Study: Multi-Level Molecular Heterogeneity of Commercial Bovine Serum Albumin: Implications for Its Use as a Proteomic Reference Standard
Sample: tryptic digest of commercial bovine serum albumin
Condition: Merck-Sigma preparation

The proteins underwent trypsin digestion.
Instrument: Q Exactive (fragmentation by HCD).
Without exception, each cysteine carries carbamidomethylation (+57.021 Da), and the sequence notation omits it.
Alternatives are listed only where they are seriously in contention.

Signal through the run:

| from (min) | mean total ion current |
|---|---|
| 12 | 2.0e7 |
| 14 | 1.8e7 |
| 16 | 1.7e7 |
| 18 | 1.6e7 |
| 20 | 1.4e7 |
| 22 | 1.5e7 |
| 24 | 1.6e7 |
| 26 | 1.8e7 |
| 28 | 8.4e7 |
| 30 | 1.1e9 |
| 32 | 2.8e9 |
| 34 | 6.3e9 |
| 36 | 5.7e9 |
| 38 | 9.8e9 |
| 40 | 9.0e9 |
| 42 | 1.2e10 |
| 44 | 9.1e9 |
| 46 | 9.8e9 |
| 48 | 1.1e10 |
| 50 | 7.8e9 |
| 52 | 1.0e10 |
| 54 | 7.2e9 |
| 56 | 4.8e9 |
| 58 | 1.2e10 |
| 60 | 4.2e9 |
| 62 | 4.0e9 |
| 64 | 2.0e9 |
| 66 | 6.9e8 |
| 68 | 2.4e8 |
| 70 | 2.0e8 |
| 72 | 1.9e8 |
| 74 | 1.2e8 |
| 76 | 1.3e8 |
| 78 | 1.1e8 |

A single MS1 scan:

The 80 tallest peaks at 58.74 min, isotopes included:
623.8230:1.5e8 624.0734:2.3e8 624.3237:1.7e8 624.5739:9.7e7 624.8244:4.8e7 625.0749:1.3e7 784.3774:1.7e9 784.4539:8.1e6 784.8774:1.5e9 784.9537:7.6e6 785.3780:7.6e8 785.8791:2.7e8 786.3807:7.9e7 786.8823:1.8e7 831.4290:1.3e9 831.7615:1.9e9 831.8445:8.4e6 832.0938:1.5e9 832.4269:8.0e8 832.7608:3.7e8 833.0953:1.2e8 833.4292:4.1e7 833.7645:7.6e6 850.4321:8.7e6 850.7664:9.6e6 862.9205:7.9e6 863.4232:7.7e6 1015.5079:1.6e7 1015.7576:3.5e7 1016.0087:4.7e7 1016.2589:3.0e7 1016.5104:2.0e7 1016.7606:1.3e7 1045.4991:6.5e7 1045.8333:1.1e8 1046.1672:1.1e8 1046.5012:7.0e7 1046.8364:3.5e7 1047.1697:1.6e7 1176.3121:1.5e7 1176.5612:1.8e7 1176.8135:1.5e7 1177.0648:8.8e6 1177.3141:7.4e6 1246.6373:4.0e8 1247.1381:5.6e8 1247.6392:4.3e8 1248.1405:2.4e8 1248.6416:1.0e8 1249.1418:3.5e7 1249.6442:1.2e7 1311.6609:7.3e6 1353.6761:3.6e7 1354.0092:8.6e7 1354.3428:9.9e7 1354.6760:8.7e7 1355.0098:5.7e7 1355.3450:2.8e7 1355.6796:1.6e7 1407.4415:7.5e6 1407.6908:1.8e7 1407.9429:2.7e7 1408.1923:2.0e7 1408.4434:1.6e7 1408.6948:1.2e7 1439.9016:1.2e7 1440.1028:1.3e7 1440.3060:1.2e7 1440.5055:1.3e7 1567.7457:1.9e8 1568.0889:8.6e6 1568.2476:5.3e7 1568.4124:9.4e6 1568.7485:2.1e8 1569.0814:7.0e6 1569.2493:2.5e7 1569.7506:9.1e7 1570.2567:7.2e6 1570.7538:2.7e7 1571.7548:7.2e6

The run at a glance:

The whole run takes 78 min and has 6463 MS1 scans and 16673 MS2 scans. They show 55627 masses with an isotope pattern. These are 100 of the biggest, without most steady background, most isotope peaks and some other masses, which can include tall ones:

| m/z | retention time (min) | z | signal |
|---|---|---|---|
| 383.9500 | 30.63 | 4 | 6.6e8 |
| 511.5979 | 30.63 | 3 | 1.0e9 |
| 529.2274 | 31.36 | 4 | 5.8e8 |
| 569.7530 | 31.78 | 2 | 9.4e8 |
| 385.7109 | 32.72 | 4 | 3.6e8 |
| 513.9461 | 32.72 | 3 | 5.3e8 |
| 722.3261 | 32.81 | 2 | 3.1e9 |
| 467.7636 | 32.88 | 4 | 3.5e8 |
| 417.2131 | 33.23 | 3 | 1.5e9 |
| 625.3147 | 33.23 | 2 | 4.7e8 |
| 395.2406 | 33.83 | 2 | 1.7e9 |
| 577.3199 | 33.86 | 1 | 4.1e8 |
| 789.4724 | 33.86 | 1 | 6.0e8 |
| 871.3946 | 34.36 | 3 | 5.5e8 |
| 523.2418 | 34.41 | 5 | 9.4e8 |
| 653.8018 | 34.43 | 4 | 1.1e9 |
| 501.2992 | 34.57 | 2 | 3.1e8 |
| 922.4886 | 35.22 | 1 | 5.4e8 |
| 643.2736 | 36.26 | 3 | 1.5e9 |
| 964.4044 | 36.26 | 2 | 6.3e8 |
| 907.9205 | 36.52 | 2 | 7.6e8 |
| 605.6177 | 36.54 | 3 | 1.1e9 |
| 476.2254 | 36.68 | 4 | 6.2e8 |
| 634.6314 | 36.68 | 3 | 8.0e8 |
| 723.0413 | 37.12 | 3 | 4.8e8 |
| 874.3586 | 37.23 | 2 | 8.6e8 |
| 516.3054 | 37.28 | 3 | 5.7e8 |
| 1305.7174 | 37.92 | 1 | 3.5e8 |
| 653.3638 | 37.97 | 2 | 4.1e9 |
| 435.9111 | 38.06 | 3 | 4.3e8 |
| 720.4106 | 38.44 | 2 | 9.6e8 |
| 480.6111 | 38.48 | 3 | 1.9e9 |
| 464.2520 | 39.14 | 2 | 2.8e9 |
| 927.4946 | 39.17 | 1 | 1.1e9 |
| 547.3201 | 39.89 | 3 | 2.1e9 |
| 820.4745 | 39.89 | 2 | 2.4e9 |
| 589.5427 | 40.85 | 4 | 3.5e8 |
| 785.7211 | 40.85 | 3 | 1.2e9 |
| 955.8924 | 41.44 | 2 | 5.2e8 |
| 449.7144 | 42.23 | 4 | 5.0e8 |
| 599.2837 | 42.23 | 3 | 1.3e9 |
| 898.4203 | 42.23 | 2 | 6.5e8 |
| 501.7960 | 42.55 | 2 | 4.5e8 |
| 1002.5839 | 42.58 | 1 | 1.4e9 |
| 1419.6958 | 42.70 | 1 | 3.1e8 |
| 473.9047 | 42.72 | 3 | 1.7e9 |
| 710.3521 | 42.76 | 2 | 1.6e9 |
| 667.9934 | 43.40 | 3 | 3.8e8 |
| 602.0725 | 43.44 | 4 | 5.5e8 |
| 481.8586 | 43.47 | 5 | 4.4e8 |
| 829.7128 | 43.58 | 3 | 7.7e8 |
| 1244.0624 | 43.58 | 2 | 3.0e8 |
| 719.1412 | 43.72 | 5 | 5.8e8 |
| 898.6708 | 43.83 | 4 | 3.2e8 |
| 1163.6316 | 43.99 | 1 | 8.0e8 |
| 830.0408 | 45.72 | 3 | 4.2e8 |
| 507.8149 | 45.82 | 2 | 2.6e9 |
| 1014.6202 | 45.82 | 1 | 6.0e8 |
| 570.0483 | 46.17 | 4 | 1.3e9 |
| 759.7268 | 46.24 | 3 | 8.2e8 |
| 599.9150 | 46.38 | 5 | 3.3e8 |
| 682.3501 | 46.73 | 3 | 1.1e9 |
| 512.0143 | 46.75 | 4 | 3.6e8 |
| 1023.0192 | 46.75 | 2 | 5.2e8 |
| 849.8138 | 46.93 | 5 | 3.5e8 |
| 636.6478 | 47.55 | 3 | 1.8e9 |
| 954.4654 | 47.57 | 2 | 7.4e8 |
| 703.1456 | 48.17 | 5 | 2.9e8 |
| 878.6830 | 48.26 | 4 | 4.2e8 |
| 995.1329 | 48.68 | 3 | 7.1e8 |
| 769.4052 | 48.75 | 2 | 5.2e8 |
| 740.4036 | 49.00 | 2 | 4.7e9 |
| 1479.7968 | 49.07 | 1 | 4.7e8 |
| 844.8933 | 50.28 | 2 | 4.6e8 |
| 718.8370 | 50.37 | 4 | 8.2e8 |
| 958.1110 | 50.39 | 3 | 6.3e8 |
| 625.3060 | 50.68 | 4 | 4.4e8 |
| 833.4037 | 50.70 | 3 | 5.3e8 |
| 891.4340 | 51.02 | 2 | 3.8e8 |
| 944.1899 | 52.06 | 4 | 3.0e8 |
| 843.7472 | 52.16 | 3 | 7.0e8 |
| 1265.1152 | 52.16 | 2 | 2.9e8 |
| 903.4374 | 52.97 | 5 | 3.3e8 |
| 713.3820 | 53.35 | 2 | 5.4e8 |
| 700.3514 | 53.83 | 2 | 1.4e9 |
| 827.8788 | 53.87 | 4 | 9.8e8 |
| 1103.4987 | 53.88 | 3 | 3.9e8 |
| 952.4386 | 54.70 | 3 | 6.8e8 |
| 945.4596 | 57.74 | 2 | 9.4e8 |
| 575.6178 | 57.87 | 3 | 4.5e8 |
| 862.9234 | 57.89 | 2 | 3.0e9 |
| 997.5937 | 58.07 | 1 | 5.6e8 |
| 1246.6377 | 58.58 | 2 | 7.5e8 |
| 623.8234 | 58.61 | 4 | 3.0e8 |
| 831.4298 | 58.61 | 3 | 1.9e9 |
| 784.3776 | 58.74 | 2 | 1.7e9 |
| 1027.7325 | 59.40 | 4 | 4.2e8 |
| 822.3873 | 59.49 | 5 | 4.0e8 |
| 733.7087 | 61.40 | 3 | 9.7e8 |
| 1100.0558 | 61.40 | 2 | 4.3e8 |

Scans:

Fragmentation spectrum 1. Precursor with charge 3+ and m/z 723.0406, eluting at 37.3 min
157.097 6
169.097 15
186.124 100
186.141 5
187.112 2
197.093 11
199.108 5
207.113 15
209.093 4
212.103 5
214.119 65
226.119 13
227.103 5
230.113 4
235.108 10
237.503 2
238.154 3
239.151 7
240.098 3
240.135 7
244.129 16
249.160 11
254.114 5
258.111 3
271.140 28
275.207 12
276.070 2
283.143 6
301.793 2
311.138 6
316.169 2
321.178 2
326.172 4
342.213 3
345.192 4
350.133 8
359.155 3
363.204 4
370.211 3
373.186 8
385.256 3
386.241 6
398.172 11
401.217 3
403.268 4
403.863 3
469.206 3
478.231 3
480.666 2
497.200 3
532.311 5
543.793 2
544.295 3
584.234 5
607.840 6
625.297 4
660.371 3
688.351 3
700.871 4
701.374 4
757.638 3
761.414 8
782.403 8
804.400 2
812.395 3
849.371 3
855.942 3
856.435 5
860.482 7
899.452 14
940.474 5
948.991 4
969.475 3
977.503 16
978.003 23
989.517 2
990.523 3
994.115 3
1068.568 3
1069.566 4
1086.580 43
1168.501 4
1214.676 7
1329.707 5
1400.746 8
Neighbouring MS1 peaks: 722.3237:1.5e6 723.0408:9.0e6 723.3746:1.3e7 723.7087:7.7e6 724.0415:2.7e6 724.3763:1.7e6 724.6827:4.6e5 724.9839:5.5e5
Fragment ions: int(VG) (157.097) | a2 (186.124) | b2-NH3 (197.093) | int(PE-CO) (199.108) | int(SF-CO) (207.113) | int(PE-H2O) (209.093) | int(TQ-H2O) (212.103) | b2 (214.119) | int(PE) (227.103) | int(TQ) (230.113) | int(SF) (235.108) | int(QE-H2O) (240.098) | int(DK) (244.129) | b3-NH3 (254.114) | int(QE) (258.111) | b3 (271.140) | y2 (275.207) | int(FY-CO) (283.143) | int(FY) (311.138) | int(PEV) (326.172) | a4 (342.213) | int(YAD) (350.133) | int(TQE) (359.155) | b4 (370.211) | y3-H2O (385.256) | y3-NH3 (386.241) | int(SFY) (398.172) | y3 (403.268) | int(SFYA) (469.206) | int(YADK) (478.231) | int(FYAD) (497.200) | y4 (532.311) | y9^2 (543.793) | y9^2 M+1 (544.295) | y10^2 (607.840) | y5 (660.371) | y12^2 (700.871) | y12^2 M+1 (701.374) | y6 (761.414) | y13^2 (782.403) | y14^2 (855.942) | y7 (860.482) | y15^2 (899.452) | y16-NH3^2 (940.474) | y16^2 (948.991) | y17^2 (977.503) | y17^2 M+1 (978.003) | y8 (989.517) | y9-H2O (1068.568) | y9-NH3 (1069.566) | y9 (1086.580) | y10 (1214.676) | y11 (1329.707) | y12 (1400.746)
Candidate: NVGVSFYADKPEVTQEQKK
Conf.: 0.99
From: Alpha-1-acid glycoprotein (ORM1, Q3SZR3)

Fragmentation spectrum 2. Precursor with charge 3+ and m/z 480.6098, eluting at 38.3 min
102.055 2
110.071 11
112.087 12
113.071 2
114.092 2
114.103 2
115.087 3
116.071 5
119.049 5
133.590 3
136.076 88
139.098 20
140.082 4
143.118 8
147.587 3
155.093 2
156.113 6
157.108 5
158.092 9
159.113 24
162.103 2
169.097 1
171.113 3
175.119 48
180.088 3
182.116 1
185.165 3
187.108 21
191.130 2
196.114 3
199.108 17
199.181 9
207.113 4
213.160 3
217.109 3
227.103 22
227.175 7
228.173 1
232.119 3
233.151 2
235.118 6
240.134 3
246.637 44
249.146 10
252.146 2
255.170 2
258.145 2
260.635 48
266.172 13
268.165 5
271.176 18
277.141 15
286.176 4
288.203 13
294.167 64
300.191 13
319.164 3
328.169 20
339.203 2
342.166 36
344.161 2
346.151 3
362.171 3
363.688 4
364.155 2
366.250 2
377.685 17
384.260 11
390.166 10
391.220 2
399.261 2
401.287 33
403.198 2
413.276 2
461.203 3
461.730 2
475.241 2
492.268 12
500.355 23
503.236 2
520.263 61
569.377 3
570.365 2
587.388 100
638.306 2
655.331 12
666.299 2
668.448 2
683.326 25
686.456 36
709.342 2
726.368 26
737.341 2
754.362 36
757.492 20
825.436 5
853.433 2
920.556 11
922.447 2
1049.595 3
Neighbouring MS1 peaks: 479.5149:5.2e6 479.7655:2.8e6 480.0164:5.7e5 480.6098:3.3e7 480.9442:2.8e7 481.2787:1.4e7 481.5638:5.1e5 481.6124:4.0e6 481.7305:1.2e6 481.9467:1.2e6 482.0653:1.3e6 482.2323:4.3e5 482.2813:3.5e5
Fragment ions: immonium E (102.055) | immonium H (110.071) | immonium R-NH3 (112.087) | immonium Y (136.076) | int(AV-CO) (143.118) | b2^2 (147.587) | y1-H2O (157.108) | y1-NH3 (158.092) | int(AV) (171.113) | y1 (175.119) | int(VL-CO) (185.165) | b3-H2O^2 (187.108) | b3^2 (196.114) | int(PE-CO) (199.108) | int(LL-CO) (199.181) | int(VL) (213.160) | int(PE) (227.103) | int(LL) (227.175) | int(HP) (235.118) | int(AVS-H2O) (240.134) | int(AVS) (258.145) | b4^2 (260.635) | a2 (266.172) | int(VSV-H2O) (268.165) | y2-NH3 (271.176) | b2-NH3 (277.141) | int(VSV) (286.176) | y2 (288.203) | b2 (294.167) | int(SVL) (300.191) | b5^2 (342.166) | b6^2 (377.685) | y3-NH3 (384.260) | int(PEY) (390.166) | b3 (391.220) | int(VSVL) (399.261) | y3 (401.287) | int(SVLL) (413.276) | int(PEYA) (461.203) | b8-H2O^2 (461.730) | a4 (492.268) | y4 (500.355) | b4-NH3 (503.236) | b4 (520.263) | y5-H2O (569.377) | y5-NH3 (570.365) | y5 (587.388) | a5 (655.331) | b5-NH3 (666.299) | y6-H2O (668.448) | b5 (683.326) | y6 (686.456) | a6 (726.368) | b6-NH3 (737.341) | b6 (754.362) | y7 (757.492) | a7 (825.436) | b7 (853.433) | y8 (920.556) | b8-H2O (922.447) | y9 (1049.595)
Candidate: RHPEYAVSVLLR
Conf.: 0.99
From: Albumin (ALB, P02769)

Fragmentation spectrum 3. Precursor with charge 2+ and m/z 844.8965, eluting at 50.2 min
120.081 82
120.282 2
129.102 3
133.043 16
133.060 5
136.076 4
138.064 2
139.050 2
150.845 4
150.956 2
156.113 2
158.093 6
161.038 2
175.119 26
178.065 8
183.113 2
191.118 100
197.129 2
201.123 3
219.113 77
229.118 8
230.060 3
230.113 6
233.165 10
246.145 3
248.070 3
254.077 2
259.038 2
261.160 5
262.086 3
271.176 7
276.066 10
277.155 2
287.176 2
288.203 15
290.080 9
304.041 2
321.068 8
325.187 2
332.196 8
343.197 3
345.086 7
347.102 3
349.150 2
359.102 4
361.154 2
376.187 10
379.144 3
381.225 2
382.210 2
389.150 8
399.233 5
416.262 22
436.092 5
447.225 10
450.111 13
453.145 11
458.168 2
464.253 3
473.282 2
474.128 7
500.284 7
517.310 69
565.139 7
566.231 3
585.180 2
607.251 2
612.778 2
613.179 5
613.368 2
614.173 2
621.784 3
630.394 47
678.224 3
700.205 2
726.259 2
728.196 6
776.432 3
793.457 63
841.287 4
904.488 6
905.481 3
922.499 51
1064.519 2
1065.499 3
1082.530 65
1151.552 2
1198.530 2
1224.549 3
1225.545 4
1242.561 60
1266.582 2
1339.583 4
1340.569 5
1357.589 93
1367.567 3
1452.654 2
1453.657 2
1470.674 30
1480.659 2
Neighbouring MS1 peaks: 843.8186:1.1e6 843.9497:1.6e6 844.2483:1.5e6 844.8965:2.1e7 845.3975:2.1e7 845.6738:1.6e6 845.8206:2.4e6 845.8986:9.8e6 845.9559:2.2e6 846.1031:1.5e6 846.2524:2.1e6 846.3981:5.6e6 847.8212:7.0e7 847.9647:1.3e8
Fragment ions: immonium F (120.081) | immonium C(cam) (133.043) | immonium Y (136.076) | y1-NH3 (158.093) | y1 (175.119) | a2 (191.118) | int(LD-CO) (201.123) | b2 (219.113) | int(LD) (229.118) | int(TQ) (230.113) | int(FL-CO) (233.165) | int(DC-CO) (248.070) | int(FL) (261.160) | int(CE-CO) (262.086) | y2-NH3 (271.176) | int(DC) (276.066) | int(YI) (277.155) | y2 (288.203) | int(CE) (290.080) | int(CC) (321.068) | int(ITQ-H2O) (325.187) | b3 (332.196) | int(ITQ) (343.197) | int(FLD) (376.187) | int(LDC) (389.150) | y3-NH3 (399.233) | y3 (416.262) | int(DCC) (436.092) | b4 (447.225) | int(CCE) (450.111) | int(CEY) (453.145) | y4-NH3 (500.284) | y4 (517.310) | int(DCCE) (565.139) | int(CEYI) (566.231) | b5 (607.251) | y9-H2O^2 (612.778) | int(CCEY) (613.179) | y5-NH3 (613.368) | y9^2 (621.784) | y5 (630.394) | y6-NH3 (776.432) | y6 (793.457) | y7-H2O (904.488) | y7-NH3 (905.481) | y7 (922.499) | y8-H2O (1064.519) | y8-NH3 (1065.499) | y8 (1082.530) | y9-H2O (1224.549) | y9-NH3 (1225.545) | y9 (1242.561) | y10-H2O (1339.583) | y10-NH3 (1340.569) | y10 (1357.589) | y11-H2O (1452.654) | y11-NH3 (1453.657) | y11 (1470.674)
Candidate: AFLDCCEYITQLR
Conf.: 0.99
From: Complement C3 (C3, Q2UVX4)

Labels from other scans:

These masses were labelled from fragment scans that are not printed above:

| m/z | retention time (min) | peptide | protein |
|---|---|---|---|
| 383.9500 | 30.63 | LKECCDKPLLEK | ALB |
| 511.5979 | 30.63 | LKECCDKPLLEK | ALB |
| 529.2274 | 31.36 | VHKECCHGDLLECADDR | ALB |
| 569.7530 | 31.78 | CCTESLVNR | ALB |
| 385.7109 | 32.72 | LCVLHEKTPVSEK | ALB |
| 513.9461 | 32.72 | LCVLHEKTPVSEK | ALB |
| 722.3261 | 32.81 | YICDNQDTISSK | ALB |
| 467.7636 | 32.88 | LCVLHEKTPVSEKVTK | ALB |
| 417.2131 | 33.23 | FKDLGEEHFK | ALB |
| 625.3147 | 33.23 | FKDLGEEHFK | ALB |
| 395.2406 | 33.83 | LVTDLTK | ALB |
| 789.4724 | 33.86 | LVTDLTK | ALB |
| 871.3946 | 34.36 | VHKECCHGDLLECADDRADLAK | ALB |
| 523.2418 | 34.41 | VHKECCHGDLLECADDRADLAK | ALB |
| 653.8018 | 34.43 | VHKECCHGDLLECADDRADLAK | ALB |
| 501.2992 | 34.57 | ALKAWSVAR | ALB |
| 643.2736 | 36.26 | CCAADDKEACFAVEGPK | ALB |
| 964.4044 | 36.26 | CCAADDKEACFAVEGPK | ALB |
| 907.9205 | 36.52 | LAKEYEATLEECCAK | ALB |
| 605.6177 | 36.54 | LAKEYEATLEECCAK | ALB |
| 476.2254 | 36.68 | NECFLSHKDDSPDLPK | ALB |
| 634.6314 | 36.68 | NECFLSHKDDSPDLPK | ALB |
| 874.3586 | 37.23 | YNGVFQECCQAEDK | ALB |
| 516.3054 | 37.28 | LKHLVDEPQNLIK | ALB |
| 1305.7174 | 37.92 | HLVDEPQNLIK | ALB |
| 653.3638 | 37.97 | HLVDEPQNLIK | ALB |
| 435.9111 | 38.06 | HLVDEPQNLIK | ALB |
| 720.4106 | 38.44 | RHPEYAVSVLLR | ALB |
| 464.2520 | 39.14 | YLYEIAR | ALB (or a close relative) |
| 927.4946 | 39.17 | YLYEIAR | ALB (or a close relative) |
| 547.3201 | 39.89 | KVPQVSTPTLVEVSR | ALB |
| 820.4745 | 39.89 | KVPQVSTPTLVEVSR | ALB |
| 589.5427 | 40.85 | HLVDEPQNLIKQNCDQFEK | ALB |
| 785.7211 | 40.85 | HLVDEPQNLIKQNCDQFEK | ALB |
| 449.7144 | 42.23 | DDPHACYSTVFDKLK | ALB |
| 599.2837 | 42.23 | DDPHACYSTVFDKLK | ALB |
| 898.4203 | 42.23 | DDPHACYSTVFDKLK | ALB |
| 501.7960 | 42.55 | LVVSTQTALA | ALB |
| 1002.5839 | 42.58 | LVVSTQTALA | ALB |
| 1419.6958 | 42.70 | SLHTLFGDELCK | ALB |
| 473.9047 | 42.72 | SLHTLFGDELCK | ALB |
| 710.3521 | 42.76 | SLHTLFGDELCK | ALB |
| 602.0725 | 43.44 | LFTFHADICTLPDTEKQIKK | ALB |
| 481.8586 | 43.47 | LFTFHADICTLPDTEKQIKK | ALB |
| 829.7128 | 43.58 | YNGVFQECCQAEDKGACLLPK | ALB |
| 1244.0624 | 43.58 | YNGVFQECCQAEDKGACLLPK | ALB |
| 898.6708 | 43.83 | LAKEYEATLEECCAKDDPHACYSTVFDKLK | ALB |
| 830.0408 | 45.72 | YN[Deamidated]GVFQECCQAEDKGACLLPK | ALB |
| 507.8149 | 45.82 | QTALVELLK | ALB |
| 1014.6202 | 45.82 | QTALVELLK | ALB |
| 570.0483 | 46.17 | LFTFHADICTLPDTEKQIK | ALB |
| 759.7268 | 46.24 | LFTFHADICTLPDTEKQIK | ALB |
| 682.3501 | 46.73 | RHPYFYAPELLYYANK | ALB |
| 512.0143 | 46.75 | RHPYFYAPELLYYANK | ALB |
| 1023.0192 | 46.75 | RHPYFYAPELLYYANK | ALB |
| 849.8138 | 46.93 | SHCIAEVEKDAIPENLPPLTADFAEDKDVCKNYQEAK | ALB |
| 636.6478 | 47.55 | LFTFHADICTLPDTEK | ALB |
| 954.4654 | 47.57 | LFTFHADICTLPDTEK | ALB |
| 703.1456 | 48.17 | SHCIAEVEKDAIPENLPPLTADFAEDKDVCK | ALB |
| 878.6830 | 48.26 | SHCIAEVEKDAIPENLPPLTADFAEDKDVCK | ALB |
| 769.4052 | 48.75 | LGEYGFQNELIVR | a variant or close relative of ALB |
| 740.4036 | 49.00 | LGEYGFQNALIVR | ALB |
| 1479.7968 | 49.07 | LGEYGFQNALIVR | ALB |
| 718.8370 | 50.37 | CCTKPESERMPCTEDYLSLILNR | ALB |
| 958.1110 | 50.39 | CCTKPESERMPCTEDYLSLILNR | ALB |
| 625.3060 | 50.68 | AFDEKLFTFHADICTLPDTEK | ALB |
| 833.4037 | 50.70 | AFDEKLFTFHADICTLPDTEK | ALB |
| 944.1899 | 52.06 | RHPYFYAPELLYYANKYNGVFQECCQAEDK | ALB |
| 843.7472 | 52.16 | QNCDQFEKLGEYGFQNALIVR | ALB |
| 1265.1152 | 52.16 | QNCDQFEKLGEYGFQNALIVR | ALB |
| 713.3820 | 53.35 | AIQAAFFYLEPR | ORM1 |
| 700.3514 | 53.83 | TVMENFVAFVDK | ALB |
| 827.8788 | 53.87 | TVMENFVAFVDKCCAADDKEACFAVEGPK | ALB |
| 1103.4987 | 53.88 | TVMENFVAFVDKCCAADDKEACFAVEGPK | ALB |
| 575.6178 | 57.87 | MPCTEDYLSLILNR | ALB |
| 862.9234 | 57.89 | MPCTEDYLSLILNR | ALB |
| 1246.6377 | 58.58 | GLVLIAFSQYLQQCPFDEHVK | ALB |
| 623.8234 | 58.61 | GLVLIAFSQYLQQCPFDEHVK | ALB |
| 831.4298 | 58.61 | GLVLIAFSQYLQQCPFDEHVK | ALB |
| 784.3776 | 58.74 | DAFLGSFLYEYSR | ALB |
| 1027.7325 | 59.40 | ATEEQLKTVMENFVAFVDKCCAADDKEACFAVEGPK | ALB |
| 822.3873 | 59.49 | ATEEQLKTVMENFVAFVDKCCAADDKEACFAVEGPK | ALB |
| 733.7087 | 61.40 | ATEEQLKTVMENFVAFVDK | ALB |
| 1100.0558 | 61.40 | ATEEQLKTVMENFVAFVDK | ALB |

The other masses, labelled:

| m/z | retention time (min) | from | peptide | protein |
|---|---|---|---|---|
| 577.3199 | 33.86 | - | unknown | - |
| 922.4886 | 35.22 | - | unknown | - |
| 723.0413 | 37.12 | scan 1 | NVGVSFYADKPEVTQEQKK | ORM1 |
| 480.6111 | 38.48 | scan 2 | RHPEYAVSVLLR | ALB |
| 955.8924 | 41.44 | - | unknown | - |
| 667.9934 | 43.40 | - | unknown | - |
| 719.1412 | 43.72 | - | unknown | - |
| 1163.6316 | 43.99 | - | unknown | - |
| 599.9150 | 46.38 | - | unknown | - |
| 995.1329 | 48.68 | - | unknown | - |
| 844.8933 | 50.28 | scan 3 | AFLDCCEYITQLR | C3 |
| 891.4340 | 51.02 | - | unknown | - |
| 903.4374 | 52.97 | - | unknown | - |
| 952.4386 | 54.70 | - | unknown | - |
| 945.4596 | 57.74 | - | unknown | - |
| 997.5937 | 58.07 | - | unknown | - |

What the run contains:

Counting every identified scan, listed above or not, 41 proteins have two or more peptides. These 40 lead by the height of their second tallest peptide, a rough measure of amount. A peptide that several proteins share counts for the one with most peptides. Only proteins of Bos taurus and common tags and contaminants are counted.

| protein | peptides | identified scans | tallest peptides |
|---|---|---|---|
| Albumin (ALB, P02769) | 264 | 2999 | 4.7e9 4.1e9 3.5e9 |
| Alpha-1-acid glycoprotein (ORM1, Q3SZR3) | 14 | 40 | 5.4e8 4.8e8 1.5e8 |
| Complement C3 (C3, Q2UVX4) | 13 | 27 | 4.6e8 1.7e8 6.1e7 |
| Keratin, type II cytoskeletal 1 (KRT1, P04264, Homo sapiens), a common contaminant | 29 | 56 | 7.9e7 5.4e7 3.9e7 |
| Alpha-S1-casein (CSN1S1, P02662) | 7 | 16 | 5.1e7 4.8e7 9.6e6 |
| Complement factor B (CFB, P81187) | 10 | 20 | 4.7e7 4.0e7 1.0e7 |
| Trypsin (P00761, Sus scrofa), a common contaminant | 4 | 12 | 1.1e8 3.7e7 1.5e7 |
| Transthyretin (TTR, O46375) | 8 | 23 | 1.1e8 3.3e7 2.3e7 |
| Antithrombin-III (SERPINC1, P41361) | 23 | 43 | 4.7e7 3.0e7 1.7e7 |
| CD5 molecule like (CD5L, A6QNW7) | 13 | 31 | 5.5e7 3.0e7 2.1e7 |
| Keratin, type I cytoskeletal 9 (KRT9, P35527, Homo sapiens), a common contaminant | 21 | 32 | 3.4e7 2.6e7 1.1e7 |
| Beta-casein (CSN2, P02666) | 5 | 18 | 3.0e7 2.5e7 1.8e7 |
| Fibrinogen beta chain (FGB, P02676) | 3 | 7 | 2.7e7 2.5e7 5.4e6 |
| Apolipoprotein C-III (APOC3, P19035) | 5 | 13 | 2.5e7 1.7e7 1.5e7 |
| Fibrinogen alpha chain (FGA, P02672) | 23 | 39 | 2.3e7 1.5e7 1.2e7 |
| Serotransferrin (TF, Q29443) | 8 | 11 | 1.1e7 1.1e7 3.7e6 |
| Apolipoprotein A-I (APOA1, P15497) | 10 | 14 | 1.3e7 1.0e7 6.4e6 |
| Protein AMBP (AMBP, P00978) | 4 | 7 | 1.8e7 1.0e7 9.2e6 |
| Alpha-S2-casein (CSN1S2, P02663) | 6 | 7 | 2.7e7 8.5e6 6.0e6 |
| Apolipoprotein A-II (APOA2, P81644) | 6 | 10 | 1.4e7 8.2e6 4.6e6 |
| Serpin A3-3 (SERPINA3-3, Q3ZEJ6) (or a close relative) | 8 | 9 | 1.2e7 7.5e6 4.1e6 |
| Joining chain of multimeric IgA and IgM (JCHAIN, A0AAA9SFD8) | 6 | 12 | 2.9e7 6.6e6 6.3e6 |
| Alpha-1-antiproteinase (SERPINA1, P34955) | 7 | 10 | 5.9e6 5.5e6 3.4e6 |
| Keratin, type I cytoskeletal 10 (KRT10, P13645, Homo sapiens), a common contaminant | 10 | 14 | 2.2e7 5.4e6 4.9e6 |
| Multifunctional fusion protein (PPBP, F1MD83) | 3 | 4 | 2.1e7 5.0e6 1.4e6 |
| Beta-lactoglobulin (LGB, P02754) | 8 | 11 | 8.6e6 4.2e6 3.5e6 |
| IGL@ protein (IGL@, Q3T101) | 6 | 9 | 1.7e7 3.0e6 2.1e6 |
| Alpha-2-HS-glycoprotein (AHSG, P12763) | 5 | 6 | 4.6e6 2.8e6 9.3e5 |
| Keratin, type I cytoskeletal 14 (KRT14, P02533, Homo sapiens), a common contaminant | 2 | 2 | 2.7e6 2.3e6 |
| Kininogen-2 (KNG2, P01045) (or a close relative) | 3 | 4 | 1.3e7 2.2e6 1.7e6 |
| Keratin, type II cytoskeletal 2 epidermal (KRT2, P35908, Homo sapiens), a common contaminant | 8 | 10 | 8.2e6 2.1e6 2.0e6 |
| Alpha-2-macroglobulin (A2M, Q7SIH1) | 3 | 5 | 4.2e6 1.9e6 4.8e5 |
| Prothrombin (F2, P00735) | 3 | 3 | 2.7e6 1.9e6 1.7e6 |
| CD44 antigen (CD44, Q29423) | 3 | 3 | 2.9e6 1.6e6 8.5e5 |
| Alpha-lactalbumin (LALBA, P00711) | 2 | 4 | 7.3e6 1.5e6 |
| Alpha-2-antiplasmin (SERPINF2, P28800) | 2 | 2 | 1.7e6 1.5e6 |
| Vitamin D-binding protein (GC, Q3MHN5) | 2 | 2 | 2.6e6 1.1e6 |
| Keratin, type II cytoskeletal 5 (KRT5, P13647, Homo sapiens), a common contaminant | 3 | 3 | 4.8e6 1.0e6 8.2e5 |
| Kappa-casein (CSN3, P02668) | 2 | 5 | 1.5e7 6.4e5 |
| Serpin A3-2 (SERPINA3-2, A2I7M9) (or a close relative) | 2 | 2 | 8.5e6 5.5e5 |